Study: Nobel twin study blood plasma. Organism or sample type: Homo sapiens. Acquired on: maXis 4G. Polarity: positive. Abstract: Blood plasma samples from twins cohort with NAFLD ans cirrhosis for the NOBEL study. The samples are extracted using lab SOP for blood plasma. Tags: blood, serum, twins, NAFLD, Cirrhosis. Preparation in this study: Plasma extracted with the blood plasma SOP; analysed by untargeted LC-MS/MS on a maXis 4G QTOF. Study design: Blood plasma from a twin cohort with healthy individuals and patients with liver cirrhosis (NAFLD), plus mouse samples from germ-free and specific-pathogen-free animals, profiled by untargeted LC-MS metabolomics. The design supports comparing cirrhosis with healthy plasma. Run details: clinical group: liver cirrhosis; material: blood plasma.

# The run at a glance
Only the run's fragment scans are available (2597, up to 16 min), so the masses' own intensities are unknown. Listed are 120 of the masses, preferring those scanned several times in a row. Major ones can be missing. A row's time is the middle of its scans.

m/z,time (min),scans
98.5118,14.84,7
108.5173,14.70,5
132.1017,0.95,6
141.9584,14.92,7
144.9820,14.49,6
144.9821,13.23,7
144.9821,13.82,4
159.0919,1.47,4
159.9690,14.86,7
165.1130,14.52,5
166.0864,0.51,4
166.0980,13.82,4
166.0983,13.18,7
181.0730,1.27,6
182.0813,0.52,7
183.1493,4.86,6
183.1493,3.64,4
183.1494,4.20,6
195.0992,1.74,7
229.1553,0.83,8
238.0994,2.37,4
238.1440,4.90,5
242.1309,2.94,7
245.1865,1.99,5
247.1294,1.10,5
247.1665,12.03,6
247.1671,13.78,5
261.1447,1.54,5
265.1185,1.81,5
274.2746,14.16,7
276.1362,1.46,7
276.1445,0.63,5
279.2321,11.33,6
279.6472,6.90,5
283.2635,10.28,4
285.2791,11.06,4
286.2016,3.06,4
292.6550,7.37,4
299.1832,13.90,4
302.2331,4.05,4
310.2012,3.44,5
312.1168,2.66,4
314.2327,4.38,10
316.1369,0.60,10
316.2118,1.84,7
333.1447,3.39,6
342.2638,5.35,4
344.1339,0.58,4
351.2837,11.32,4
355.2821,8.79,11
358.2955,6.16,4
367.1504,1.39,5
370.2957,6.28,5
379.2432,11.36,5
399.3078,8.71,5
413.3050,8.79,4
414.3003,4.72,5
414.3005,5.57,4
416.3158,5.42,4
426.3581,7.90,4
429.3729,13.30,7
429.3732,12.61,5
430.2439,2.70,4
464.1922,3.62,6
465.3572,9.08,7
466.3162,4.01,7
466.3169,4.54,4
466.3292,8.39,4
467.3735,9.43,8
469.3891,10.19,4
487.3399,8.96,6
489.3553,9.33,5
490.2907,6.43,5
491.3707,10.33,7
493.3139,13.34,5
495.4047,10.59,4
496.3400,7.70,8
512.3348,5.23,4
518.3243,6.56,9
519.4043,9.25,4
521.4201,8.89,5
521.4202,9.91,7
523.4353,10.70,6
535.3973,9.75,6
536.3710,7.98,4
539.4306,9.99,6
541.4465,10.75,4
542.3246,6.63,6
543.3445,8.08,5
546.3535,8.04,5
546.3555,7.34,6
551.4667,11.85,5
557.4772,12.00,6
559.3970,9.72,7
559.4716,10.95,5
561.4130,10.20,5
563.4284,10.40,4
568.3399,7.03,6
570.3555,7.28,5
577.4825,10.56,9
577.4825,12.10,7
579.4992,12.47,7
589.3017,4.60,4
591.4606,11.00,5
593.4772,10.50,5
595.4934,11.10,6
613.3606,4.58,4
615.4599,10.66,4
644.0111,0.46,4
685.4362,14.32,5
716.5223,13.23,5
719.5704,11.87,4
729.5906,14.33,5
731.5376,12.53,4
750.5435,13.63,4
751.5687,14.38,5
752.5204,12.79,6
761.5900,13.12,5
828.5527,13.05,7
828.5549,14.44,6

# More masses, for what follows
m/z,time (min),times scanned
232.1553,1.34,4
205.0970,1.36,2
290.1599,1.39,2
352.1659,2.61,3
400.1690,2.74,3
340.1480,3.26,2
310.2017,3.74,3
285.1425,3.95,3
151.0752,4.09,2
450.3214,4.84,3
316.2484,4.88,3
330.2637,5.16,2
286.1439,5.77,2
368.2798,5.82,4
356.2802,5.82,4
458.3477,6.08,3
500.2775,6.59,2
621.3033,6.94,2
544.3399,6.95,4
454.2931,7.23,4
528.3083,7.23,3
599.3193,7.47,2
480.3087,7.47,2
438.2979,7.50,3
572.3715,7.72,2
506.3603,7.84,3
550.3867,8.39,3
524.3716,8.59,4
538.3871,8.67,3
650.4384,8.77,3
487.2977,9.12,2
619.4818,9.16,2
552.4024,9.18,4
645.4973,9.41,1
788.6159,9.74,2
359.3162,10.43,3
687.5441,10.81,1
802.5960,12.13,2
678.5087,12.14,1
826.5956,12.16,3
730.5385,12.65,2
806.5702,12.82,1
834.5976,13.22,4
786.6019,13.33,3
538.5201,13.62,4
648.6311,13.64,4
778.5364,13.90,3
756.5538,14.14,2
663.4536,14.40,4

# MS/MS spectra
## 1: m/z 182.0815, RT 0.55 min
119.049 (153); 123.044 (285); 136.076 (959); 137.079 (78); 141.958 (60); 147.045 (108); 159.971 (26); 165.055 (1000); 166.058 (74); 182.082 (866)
C9H11NO3, seen as [M+H]+. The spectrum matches Tyrosine, NC(Cc1ccc(O)cc1)C(=O)O (MSI level 2). Stereochemistry is not determined. (Organic acids and derivatives / Carboxylic acids and derivatives).
Annotated peaks: m/z 182.082 C9H12NO3+ precursor; m/z 165.055 C9H9O3+ (NH3 lost); m/z 147.045 C9H7O2+ (H2O + NH3 lost); m/z 136.076 C8H10NO+ (CH2O2 lost); m/z 123.044 C7H7O2+ (C2H5NO lost); m/z 119.049 C8H7O+ (CH5NO2 lost)

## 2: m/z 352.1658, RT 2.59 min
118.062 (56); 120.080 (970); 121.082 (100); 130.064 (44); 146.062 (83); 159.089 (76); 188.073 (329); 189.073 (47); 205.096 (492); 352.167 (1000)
[M+H]+ of C20H21N3O3: H-phe-trp-oh, NC(Cc1ccccc1)C(=O)NC(Cc1c[nH]c2ccccc12)C(=O)O, or an isomer much like it. Class: Carboxylic acids and derivatives.
Chance of each structure for C20H21N3O3 [M+H]+: 0.47 H-phe-trp-oh, NC(Cc1ccccc1)C(=O)NC(Cc1c[nH]c2ccccc12)C(=O)O; 0.53 other
Annotated peaks: m/z 352.167 C20H22N3O3+ precursor; m/z 205.096 C11H13N2O2+; m/z 130.064 C9H8N+; m/z 120.080 C8H10N+; m/z 118.062 C3H8N3O2+

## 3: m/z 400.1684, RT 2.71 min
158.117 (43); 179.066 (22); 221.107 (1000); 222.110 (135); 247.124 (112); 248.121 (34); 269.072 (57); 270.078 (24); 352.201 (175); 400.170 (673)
Putatively Quetiapine Sulfoxide (C21H25N3O3S, [M+H]+): [O-][S+]1c2ccccc2N=C(N2CCN(CCOCCO)CC2)c2ccccc21.
Annotated peaks: m/z 400.170 C21H26N3O3S+ precursor; m/z 352.201 C21H26N3O2+ (OS lost); m/z 221.107 C15H13N2+; m/z 158.117 C8H16NO2+

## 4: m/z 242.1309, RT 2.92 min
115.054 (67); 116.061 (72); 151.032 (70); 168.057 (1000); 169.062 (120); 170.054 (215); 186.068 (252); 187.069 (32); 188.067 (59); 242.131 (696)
[M+H]+ of C13H20ClNO: threo-Dihydrobupropion, CC(NC(C)(C)C)C(O)c1cccc(Cl)c1. Class: Benzene and substituted derivatives.
Chance of each structure for C13H20ClNO [M+H]+: 0.95 threo-Dihydrobupropion, CC(NC(C)(C)C)C(O)c1cccc(Cl)c1; 0.05 other
Annotated peaks: m/z 242.131 C13H21ClNO+ precursor; m/z 186.068 C9H13ClNO+ (C4H8 lost); m/z 168.057 C9H11ClN+ (C4H10O lost); m/z 115.054 C9H7+

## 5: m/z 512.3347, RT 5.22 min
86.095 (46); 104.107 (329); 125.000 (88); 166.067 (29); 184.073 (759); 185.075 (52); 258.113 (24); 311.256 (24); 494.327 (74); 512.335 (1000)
Tentatively the lipid LPC 16:0;O (C24H50NO8P, [M+H]+).
Annotated peaks: m/z 512.335 C24H51NO8P+ precursor; m/z 184.073 C5H15NO4P+; m/z 125.000 C2H6O4P+; m/z 104.107 C5H14NO+

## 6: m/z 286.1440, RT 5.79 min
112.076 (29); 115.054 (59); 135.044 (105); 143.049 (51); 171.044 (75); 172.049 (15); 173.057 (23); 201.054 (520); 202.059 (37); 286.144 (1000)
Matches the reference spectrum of Piperine. Formula C17H19NO3, ion [M+H]+, structure C(=CC=CC(=O)N1CCCCC1)c1ccc2c(c1)OCO2.
Annotated peaks: m/z 286.144 C17H20NO3+ precursor; m/z 201.054 C12H9O3+ (C5H11N lost); m/z 171.044 C11H7O2+; m/z 143.049 C10H7O+; m/z 135.044 C8H7O2+; m/z 115.054 C9H7+; m/z 112.076 C6H10NO+

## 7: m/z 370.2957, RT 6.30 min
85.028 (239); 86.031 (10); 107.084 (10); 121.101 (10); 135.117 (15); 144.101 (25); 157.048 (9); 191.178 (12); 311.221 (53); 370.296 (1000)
Level 3: CAR 14:1 | C21H39NO4 | [M+H]+.
Annotated peaks: m/z 370.296 C21H40NO4+ precursor; m/z 311.221 C18H31O4+ (C3H9N lost); m/z 191.178 C14H23+; m/z 144.101 C7H14NO2+; m/z 135.117 C10H15+; m/z 121.101 C9H13+; m/z 85.028 C4H5O2+

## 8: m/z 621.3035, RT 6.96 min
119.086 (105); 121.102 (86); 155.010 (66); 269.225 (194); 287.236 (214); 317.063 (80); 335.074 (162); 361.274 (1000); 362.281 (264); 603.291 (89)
Probably LPI 20:4, C29H49O12P, as [M+H]+.
Annotated peaks: m/z 603.291 C29H48O11P+ (H2O lost); m/z 362.281 C23H38O3+•; m/z 361.274 C23H37O3+; m/z 335.074 C9H20O11P+; m/z 317.063 C9H18O10P+; m/z 287.236 C20H31O+; m/z 269.225 C20H29+; m/z 155.010 C3H8O5P+; m/z 121.102 C9H13+; m/z 119.086 C9H11+

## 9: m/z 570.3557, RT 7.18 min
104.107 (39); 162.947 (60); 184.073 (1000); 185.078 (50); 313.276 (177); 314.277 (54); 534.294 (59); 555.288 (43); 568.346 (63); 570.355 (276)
[M+H]+ of LPC 22:5, C30H52NO7P (rule-based lipid annotation). Double-bond position and branching are not determined.
Annotated peaks: m/z 570.355 C30H53NO7P+ precursor; m/z 313.276 C22H35N+•; m/z 184.073 C5H15NO4P+

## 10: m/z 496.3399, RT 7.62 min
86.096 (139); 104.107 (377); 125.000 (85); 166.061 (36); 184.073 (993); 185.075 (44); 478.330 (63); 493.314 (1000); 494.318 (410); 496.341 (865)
LPC 16:0, C24H50NO7P, [M+H]+; lysophosphatidylcholine by its class-specific fragments.
Annotated peaks: m/z 496.341 C24H51NO7P+ precursor; m/z 184.073 C5H15NO4P+; m/z 125.000 C2H6O4P+; m/z 104.107 C5H14NO+; m/z 86.096 C5H12N+

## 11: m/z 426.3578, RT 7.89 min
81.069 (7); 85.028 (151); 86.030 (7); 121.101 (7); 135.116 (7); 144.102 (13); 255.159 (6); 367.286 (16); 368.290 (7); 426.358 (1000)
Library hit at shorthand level: CAR 18:1 | C25H47NO4 | [M+H]+.
Annotated peaks: m/z 426.358 C25H48NO4+ precursor; m/z 255.159 C14H23O4+; m/z 144.102 C7H14NO2+; m/z 135.116 C10H15+; m/z 85.028 C4H5O2+

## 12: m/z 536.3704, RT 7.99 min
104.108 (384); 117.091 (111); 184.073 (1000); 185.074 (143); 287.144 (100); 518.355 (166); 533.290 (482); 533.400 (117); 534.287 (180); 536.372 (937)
lysophosphatidylcholine; LPC 19:1; C27H54NO7P; [M+H]+.
Annotated peaks: m/z 536.372 C27H55NO7P+ precursor; m/z 184.073 C5H15NO4P+; m/z 117.091 C6H13O2+; m/z 104.108 C5H14NO+

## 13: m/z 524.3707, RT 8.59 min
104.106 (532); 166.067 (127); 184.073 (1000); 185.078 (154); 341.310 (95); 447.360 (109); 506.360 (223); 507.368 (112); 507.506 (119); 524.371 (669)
[M+H]+ of LPC 18:0, C26H54NO7P (rule-based lipid annotation).
Annotated peaks: m/z 524.371 C26H55NO7P+ precursor; m/z 506.360 C26H53NO6P+ (H2O lost); m/z 447.360 C25H52O4P+ (CH3NO3 lost); m/z 184.073 C5H15NO4P+; m/z 104.106 C5H14NO+

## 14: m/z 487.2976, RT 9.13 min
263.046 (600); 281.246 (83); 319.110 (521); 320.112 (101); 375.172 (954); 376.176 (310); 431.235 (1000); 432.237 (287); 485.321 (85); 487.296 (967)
Tentatively CC(C)(C)c1cc2c(c(C(C)(C)C)c1)OP(=O)(O)Oc1c(cc(C(C)(C)C)cc1C(C)(C)C)C2 (C29H43O4P, [M+H]+). Class: Organic phosphoric acids and derivatives.
Chance of each structure for C29H43O4P [M+H]+: 0.55 CC(C)(C)c1cc2c(c(C(C)(C)C)c1)OP(=O)(O)Oc1c(cc(C(C)(C)C)cc1C(C)(C)C)C2; 0.03 COP1(=O)Oc2c(cc(C(C)(C)C)cc2C(C)(C)C)-c2cc(C(C)(C)C)cc(C(C)(C)C)c2O1; 0.03 CC(C)(C)c1cc(C(C)(C)C)c2cc1Cc1cc(c(C(C)(C)C)cc1C(C)(C)C)OP(=O)(O)O2; 0.39 other
Annotated peaks: m/z 487.296 C29H44O4P+ precursor; m/z 431.235 C25H36O4P+ (C4H8 lost); m/z 375.172 C21H28O4P+; m/z 319.110 C17H20O4P+; m/z 263.046 C13H12O4P+

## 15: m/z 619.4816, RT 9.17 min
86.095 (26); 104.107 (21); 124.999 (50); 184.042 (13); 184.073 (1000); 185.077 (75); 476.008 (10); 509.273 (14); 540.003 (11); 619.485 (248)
Lipid: SM 28:1;O2 (C33H67N2O6P, [M+H]+).
Annotated peaks: m/z 619.485 C33H68N2O6P+ precursor; m/z 184.073 C5H15NO4P+

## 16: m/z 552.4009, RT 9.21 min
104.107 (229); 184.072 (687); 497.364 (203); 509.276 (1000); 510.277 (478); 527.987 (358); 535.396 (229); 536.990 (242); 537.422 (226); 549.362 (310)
lysophosphatidylcholine; LPC 20:0; C28H58NO7P; [M+H]+.
Annotated peaks: m/z 184.072 C5H15NO4P+; m/z 104.107 C5H14NO+

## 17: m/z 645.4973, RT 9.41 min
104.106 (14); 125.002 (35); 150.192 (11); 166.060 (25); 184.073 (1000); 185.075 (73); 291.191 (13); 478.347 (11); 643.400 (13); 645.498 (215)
Lipid: SM 30:2;O2 (C35H69N2O6P, [M+H]+).
Annotated peaks: m/z 645.498 C35H70N2O6P+ precursor; m/z 184.073 C5H15NO4P+

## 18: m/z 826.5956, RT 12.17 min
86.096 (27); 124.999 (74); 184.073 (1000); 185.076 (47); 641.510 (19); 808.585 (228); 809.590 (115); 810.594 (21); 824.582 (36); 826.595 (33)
[M+H]+ of PC 38:4;O, C46H84NO9P.
Annotated peaks: m/z 826.595 C46H85NO9P+ precursor; m/z 809.590 C46H84NO8P+•; m/z 808.585 C46H83NO8P+ (H2O lost); m/z 184.073 C5H15NO4P+; m/z 124.999 C2H6O4P+

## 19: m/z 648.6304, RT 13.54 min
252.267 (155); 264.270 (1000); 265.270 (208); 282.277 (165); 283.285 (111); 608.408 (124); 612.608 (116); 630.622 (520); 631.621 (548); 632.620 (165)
Cer 18:1;O2/24:1, C42H81NO3, [M+H]+; ceramide by its class-specific fragments. Double-bond positions are not determined.
Annotated peaks: m/z 612.608 C42H78NO+ (2 H2O lost); m/z 252.267 C17H34N+

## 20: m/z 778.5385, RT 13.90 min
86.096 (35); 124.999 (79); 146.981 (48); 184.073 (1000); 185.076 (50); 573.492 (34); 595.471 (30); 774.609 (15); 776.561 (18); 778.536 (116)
[M+H]+ of PC 36:6, C44H76NO8P.
Annotated peaks: m/z 778.536 C44H77NO8P+ precursor; m/z 184.073 C5H15NO4P+; m/z 124.999 C2H6O4P+

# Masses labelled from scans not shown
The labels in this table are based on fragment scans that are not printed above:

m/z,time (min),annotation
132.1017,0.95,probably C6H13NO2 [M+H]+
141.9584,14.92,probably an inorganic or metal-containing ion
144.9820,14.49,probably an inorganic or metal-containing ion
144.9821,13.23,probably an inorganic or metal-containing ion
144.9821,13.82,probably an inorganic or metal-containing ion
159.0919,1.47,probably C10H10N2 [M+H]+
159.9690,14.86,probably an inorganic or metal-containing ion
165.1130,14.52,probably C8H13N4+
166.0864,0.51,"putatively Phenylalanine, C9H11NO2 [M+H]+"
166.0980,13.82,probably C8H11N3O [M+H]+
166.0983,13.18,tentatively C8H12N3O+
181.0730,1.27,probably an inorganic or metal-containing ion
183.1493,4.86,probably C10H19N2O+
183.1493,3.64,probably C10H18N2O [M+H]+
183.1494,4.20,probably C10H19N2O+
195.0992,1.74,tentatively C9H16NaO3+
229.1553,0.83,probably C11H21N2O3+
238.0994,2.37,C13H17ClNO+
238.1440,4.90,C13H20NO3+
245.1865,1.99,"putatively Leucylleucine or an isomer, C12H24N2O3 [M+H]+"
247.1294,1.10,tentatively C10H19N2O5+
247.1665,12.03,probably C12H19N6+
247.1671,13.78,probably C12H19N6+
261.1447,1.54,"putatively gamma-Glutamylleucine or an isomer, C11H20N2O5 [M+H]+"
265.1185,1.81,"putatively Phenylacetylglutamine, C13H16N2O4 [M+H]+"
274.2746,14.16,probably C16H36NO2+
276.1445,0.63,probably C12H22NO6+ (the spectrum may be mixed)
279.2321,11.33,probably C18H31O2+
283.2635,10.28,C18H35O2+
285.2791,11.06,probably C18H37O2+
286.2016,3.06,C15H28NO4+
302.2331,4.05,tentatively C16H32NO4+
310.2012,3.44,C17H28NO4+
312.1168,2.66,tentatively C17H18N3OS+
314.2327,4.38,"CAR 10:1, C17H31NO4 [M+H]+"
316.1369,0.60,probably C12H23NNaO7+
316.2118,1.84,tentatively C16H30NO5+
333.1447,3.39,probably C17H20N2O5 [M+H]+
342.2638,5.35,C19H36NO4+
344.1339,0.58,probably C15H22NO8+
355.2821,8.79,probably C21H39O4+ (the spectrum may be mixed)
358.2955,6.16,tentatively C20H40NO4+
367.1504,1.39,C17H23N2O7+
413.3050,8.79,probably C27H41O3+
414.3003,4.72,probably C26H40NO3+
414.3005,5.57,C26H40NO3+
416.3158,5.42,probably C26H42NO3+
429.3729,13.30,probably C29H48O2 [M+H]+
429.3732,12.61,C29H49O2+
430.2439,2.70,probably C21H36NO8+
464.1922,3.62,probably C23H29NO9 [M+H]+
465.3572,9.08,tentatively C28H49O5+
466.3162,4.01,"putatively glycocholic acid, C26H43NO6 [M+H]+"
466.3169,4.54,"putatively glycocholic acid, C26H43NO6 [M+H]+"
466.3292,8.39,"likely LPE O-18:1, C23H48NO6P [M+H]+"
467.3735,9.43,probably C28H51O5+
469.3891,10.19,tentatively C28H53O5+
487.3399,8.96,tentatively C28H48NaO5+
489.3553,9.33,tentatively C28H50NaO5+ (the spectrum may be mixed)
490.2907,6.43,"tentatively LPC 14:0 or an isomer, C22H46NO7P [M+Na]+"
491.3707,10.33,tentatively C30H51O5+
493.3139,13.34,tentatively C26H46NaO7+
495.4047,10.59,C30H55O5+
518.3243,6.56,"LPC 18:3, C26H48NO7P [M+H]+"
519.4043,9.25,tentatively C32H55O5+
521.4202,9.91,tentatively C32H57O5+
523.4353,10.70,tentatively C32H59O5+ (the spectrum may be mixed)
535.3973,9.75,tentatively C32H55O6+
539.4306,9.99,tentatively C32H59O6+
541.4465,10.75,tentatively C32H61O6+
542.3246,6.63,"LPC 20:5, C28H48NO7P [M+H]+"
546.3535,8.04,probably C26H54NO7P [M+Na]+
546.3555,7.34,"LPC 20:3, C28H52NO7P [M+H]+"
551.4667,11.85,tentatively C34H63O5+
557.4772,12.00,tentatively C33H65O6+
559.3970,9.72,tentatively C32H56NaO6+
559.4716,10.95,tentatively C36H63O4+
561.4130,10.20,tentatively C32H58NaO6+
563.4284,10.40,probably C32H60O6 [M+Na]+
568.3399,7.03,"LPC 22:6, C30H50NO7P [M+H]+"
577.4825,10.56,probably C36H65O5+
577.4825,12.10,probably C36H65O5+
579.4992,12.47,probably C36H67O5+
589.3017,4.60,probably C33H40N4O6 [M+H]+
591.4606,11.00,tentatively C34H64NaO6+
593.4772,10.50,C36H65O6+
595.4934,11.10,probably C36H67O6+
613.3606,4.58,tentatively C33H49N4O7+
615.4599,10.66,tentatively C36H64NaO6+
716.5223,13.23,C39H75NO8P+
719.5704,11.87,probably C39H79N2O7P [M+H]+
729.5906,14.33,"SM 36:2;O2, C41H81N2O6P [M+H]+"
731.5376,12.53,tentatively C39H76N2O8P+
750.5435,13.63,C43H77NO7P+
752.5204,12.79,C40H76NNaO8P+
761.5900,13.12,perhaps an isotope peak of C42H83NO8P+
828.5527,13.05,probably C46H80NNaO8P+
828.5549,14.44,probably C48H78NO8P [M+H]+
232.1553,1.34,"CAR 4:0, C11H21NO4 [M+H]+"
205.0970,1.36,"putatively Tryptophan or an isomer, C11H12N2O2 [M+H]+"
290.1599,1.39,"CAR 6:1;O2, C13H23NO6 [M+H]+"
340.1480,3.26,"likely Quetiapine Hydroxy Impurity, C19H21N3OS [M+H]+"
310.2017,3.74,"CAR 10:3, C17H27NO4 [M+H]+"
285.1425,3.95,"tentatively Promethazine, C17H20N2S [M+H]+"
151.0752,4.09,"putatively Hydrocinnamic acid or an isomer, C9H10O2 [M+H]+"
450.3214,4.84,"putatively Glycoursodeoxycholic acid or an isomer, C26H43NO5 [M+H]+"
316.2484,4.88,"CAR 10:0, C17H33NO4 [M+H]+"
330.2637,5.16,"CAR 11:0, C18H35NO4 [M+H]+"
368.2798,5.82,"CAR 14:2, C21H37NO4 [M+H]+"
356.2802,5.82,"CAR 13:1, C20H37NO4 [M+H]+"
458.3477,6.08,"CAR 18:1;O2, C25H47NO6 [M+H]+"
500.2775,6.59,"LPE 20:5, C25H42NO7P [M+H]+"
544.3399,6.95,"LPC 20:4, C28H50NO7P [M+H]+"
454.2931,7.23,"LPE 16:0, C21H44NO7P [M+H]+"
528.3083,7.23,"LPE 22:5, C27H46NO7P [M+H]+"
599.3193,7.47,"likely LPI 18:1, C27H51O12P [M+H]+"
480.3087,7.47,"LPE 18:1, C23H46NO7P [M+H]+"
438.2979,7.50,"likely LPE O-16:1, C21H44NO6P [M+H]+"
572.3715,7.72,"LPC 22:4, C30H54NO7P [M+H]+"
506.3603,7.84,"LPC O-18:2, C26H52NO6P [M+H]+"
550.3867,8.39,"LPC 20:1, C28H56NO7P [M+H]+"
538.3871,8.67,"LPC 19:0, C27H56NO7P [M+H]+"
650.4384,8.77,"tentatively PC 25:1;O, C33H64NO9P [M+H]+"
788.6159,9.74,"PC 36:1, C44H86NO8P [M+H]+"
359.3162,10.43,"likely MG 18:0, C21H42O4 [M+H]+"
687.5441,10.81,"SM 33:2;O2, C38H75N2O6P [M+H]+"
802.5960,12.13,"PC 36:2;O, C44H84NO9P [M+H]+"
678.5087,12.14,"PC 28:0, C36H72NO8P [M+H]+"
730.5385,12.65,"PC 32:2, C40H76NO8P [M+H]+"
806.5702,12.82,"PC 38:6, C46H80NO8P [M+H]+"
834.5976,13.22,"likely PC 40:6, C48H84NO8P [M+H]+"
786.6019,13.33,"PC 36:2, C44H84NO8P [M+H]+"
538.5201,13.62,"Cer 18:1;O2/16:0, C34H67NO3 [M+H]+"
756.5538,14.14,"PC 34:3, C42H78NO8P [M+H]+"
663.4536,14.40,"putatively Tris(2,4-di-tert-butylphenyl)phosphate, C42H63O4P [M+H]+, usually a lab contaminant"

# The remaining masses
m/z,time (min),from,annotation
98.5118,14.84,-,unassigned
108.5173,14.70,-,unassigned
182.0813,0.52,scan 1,"putatively Tyrosine, C9H11NO3 [M+H]+"
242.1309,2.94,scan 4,"threo-Dihydrobupropion, C13H20ClNO [M+H]+"
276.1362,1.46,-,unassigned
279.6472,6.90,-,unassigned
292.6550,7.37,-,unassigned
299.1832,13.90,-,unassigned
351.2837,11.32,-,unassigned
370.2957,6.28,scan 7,"CAR 14:1, C21H39NO4 [M+H]+"
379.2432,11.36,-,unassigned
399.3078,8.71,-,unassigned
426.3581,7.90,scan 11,"putatively CAR 18:1, C25H47NO4 [M+H]+"
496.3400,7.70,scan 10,"LPC 16:0, C24H50NO7P [M+H]+"
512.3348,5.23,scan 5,"tentatively LPC 16:0;O, C24H50NO8P [M+H]+"
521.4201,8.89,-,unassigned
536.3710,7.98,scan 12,"LPC 19:1, C27H54NO7P [M+H]+"
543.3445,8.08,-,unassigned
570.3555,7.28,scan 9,"LPC 22:5, C30H52NO7P [M+H]+"
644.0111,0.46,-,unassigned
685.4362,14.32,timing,"probably [M+Na]+ of the molecule that gives 663.4536 (putatively Tris(2,4-di-tert-butylphenyl)phosphate), usually a lab contaminant"
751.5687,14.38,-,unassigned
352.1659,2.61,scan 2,"H-phe-trp-oh or an isomer, C20H21N3O3 [M+H]+"
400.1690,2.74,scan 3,"putatively Quetiapine Sulfoxide, C21H25N3O3S [M+H]+"
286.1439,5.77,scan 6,"putatively Piperine, C17H19NO3 [M+H]+"
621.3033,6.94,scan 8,"likely LPI 20:4, C29H49O12P [M+H]+"
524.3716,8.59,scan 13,"LPC 18:0, C26H54NO7P [M+H]+"
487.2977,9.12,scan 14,"tentatively CC(C)(C)c1cc2c(c(C(C)(C)C)c1)OP(=O)(O)Oc1c(cc(C(C)(C)C)cc1C(C)(C)C)C2, C29H43O4P [M+H]+, usually a lab contaminant"
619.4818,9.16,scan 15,"SM 28:1;O2, C33H67N2O6P [M+H]+"
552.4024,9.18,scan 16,"LPC 20:0, C28H58NO7P [M+H]+"
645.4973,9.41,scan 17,"SM 30:2;O2, C35H69N2O6P [M+H]+"
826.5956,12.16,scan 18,"PC 38:4;O, C46H84NO9P [M+H]+"
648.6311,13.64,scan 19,"Cer 18:1;O2/24:1, C42H81NO3 [M+H]+"
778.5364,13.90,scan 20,"PC 36:6, C44H76NO8P [M+H]+"

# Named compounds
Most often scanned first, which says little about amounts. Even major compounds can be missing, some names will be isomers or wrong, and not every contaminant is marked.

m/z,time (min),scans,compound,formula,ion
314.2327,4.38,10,CAR 10:1,C17H31NO4,[M+H]+
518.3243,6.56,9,LPC 18:3,C26H48NO7P,[M+H]+
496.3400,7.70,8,LPC 16:0,C24H50NO7P,[M+H]+
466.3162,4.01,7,putatively glycocholic acid,C26H43NO6,[M+H]+
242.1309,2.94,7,threo-Dihydrobupropion,C13H20ClNO,[M+H]+
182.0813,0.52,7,putatively Tyrosine,C9H11NO3,[M+H]+
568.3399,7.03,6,LPC 22:6,C30H50NO7P,[M+H]+
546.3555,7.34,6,LPC 20:3,C28H52NO7P,[M+H]+
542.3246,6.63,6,LPC 20:5,C28H48NO7P,[M+H]+
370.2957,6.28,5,CAR 14:1,C21H39NO4,[M+H]+
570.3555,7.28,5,LPC 22:5,C30H52NO7P,[M+H]+
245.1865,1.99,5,putatively Leucylleucine or an isomer,C12H24N2O3,[M+H]+
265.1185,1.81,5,putatively Phenylacetylglutamine,C13H16N2O4,[M+H]+
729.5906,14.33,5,SM 36:2;O2,C41H81N2O6P,[M+H]+
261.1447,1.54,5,putatively gamma-Glutamylleucine or an isomer,C11H20N2O5,[M+H]+
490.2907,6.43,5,tentatively LPC 14:0 or an isomer,C22H46NO7P,[M+Na]+
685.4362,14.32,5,"putatively Tris(2,4-di-tert-butylphenyl)phosphate, usually a lab contaminant",C42H63O4P,probably [M+Na]+
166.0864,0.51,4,putatively Phenylalanine,C9H11NO2,[M+H]+
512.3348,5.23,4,tentatively LPC 16:0;O,C24H50NO8P,[M+H]+
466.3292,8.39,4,likely LPE O-18:1,C23H48NO6P,[M+H]+
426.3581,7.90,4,putatively CAR 18:1,C25H47NO4,[M+H]+
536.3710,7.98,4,LPC 19:1,C27H54NO7P,[M+H]+
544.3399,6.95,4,LPC 20:4,C28H50NO7P,[M+H]+
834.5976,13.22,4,likely PC 40:6,C48H84NO8P,[M+H]+
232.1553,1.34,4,CAR 4:0,C11H21NO4,[M+H]+
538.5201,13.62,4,Cer 18:1;O2/16:0,C34H67NO3,[M+H]+
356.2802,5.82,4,CAR 13:1,C20H37NO4,[M+H]+
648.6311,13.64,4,Cer 18:1;O2/24:1,C42H81NO3,[M+H]+
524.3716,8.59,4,LPC 18:0,C26H54NO7P,[M+H]+
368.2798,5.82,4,CAR 14:2,C21H37NO4,[M+H]+
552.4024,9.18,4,LPC 20:0,C28H58NO7P,[M+H]+
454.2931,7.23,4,LPE 16:0,C21H44NO7P,[M+H]+
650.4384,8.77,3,tentatively PC 25:1;O,C33H64NO9P,[M+H]+
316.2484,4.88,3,CAR 10:0,C17H33NO4,[M+H]+
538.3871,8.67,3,LPC 19:0,C27H56NO7P,[M+H]+
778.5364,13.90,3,PC 36:6,C44H76NO8P,[M+H]+
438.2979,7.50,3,likely LPE O-16:1,C21H44NO6P,[M+H]+
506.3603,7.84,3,LPC O-18:2,C26H52NO6P,[M+H]+
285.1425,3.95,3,tentatively Promethazine,C17H20N2S,[M+H]+
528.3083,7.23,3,LPE 22:5,C27H46NO7P,[M+H]+
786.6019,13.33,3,PC 36:2,C44H84NO8P,[M+H]+
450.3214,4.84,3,putatively Glycoursodeoxycholic acid or an isomer,C26H43NO5,[M+H]+
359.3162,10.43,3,likely MG 18:0,C21H42O4,[M+H]+
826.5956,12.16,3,PC 38:4;O,C46H84NO9P,[M+H]+
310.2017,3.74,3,CAR 10:3,C17H27NO4,[M+H]+
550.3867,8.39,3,LPC 20:1,C28H56NO7P,[M+H]+
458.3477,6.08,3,CAR 18:1;O2,C25H47NO6,[M+H]+
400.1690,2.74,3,putatively Quetiapine Sulfoxide,C21H25N3O3S,[M+H]+
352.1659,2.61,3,H-phe-trp-oh or an isomer,C20H21N3O3,[M+H]+
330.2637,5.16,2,CAR 11:0,C18H35NO4,[M+H]+
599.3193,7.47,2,likely LPI 18:1,C27H51O12P,[M+H]+
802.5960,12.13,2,PC 36:2;O,C44H84NO9P,[M+H]+
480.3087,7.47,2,LPE 18:1,C23H46NO7P,[M+H]+
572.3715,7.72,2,LPC 22:4,C30H54NO7P,[M+H]+
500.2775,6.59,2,LPE 20:5,C25H42NO7P,[M+H]+
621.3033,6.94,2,likely LPI 20:4,C29H49O12P,[M+H]+
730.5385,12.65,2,PC 32:2,C40H76NO8P,[M+H]+
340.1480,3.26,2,likely Quetiapine Hydroxy Impurity,C19H21N3OS,[M+H]+
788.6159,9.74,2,PC 36:1,C44H86NO8P,[M+H]+
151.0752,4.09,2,putatively Hydrocinnamic acid or an isomer,C9H10O2,[M+H]+
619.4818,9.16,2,SM 28:1;O2,C33H67N2O6P,[M+H]+
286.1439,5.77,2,putatively Piperine,C17H19NO3,[M+H]+
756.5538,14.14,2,PC 34:3,C42H78NO8P,[M+H]+
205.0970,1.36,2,putatively Tryptophan or an isomer,C11H12N2O2,[M+H]+
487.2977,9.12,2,"tentatively CC(C)(C)c1cc2c(c(C(C)(C)C)c1)OP(=O)(O)Oc1c(cc(C(C)(C)C)cc1C(C)(C)C)C2, usually a lab contaminant",C29H43O4P,[M+H]+
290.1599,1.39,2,CAR 6:1;O2,C13H23NO6,[M+H]+
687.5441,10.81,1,SM 33:2;O2,C38H75N2O6P,[M+H]+
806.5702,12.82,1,PC 38:6,C46H80NO8P,[M+H]+
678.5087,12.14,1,PC 28:0,C36H72NO8P,[M+H]+
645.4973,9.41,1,SM 30:2;O2,C35H69N2O6P,[M+H]+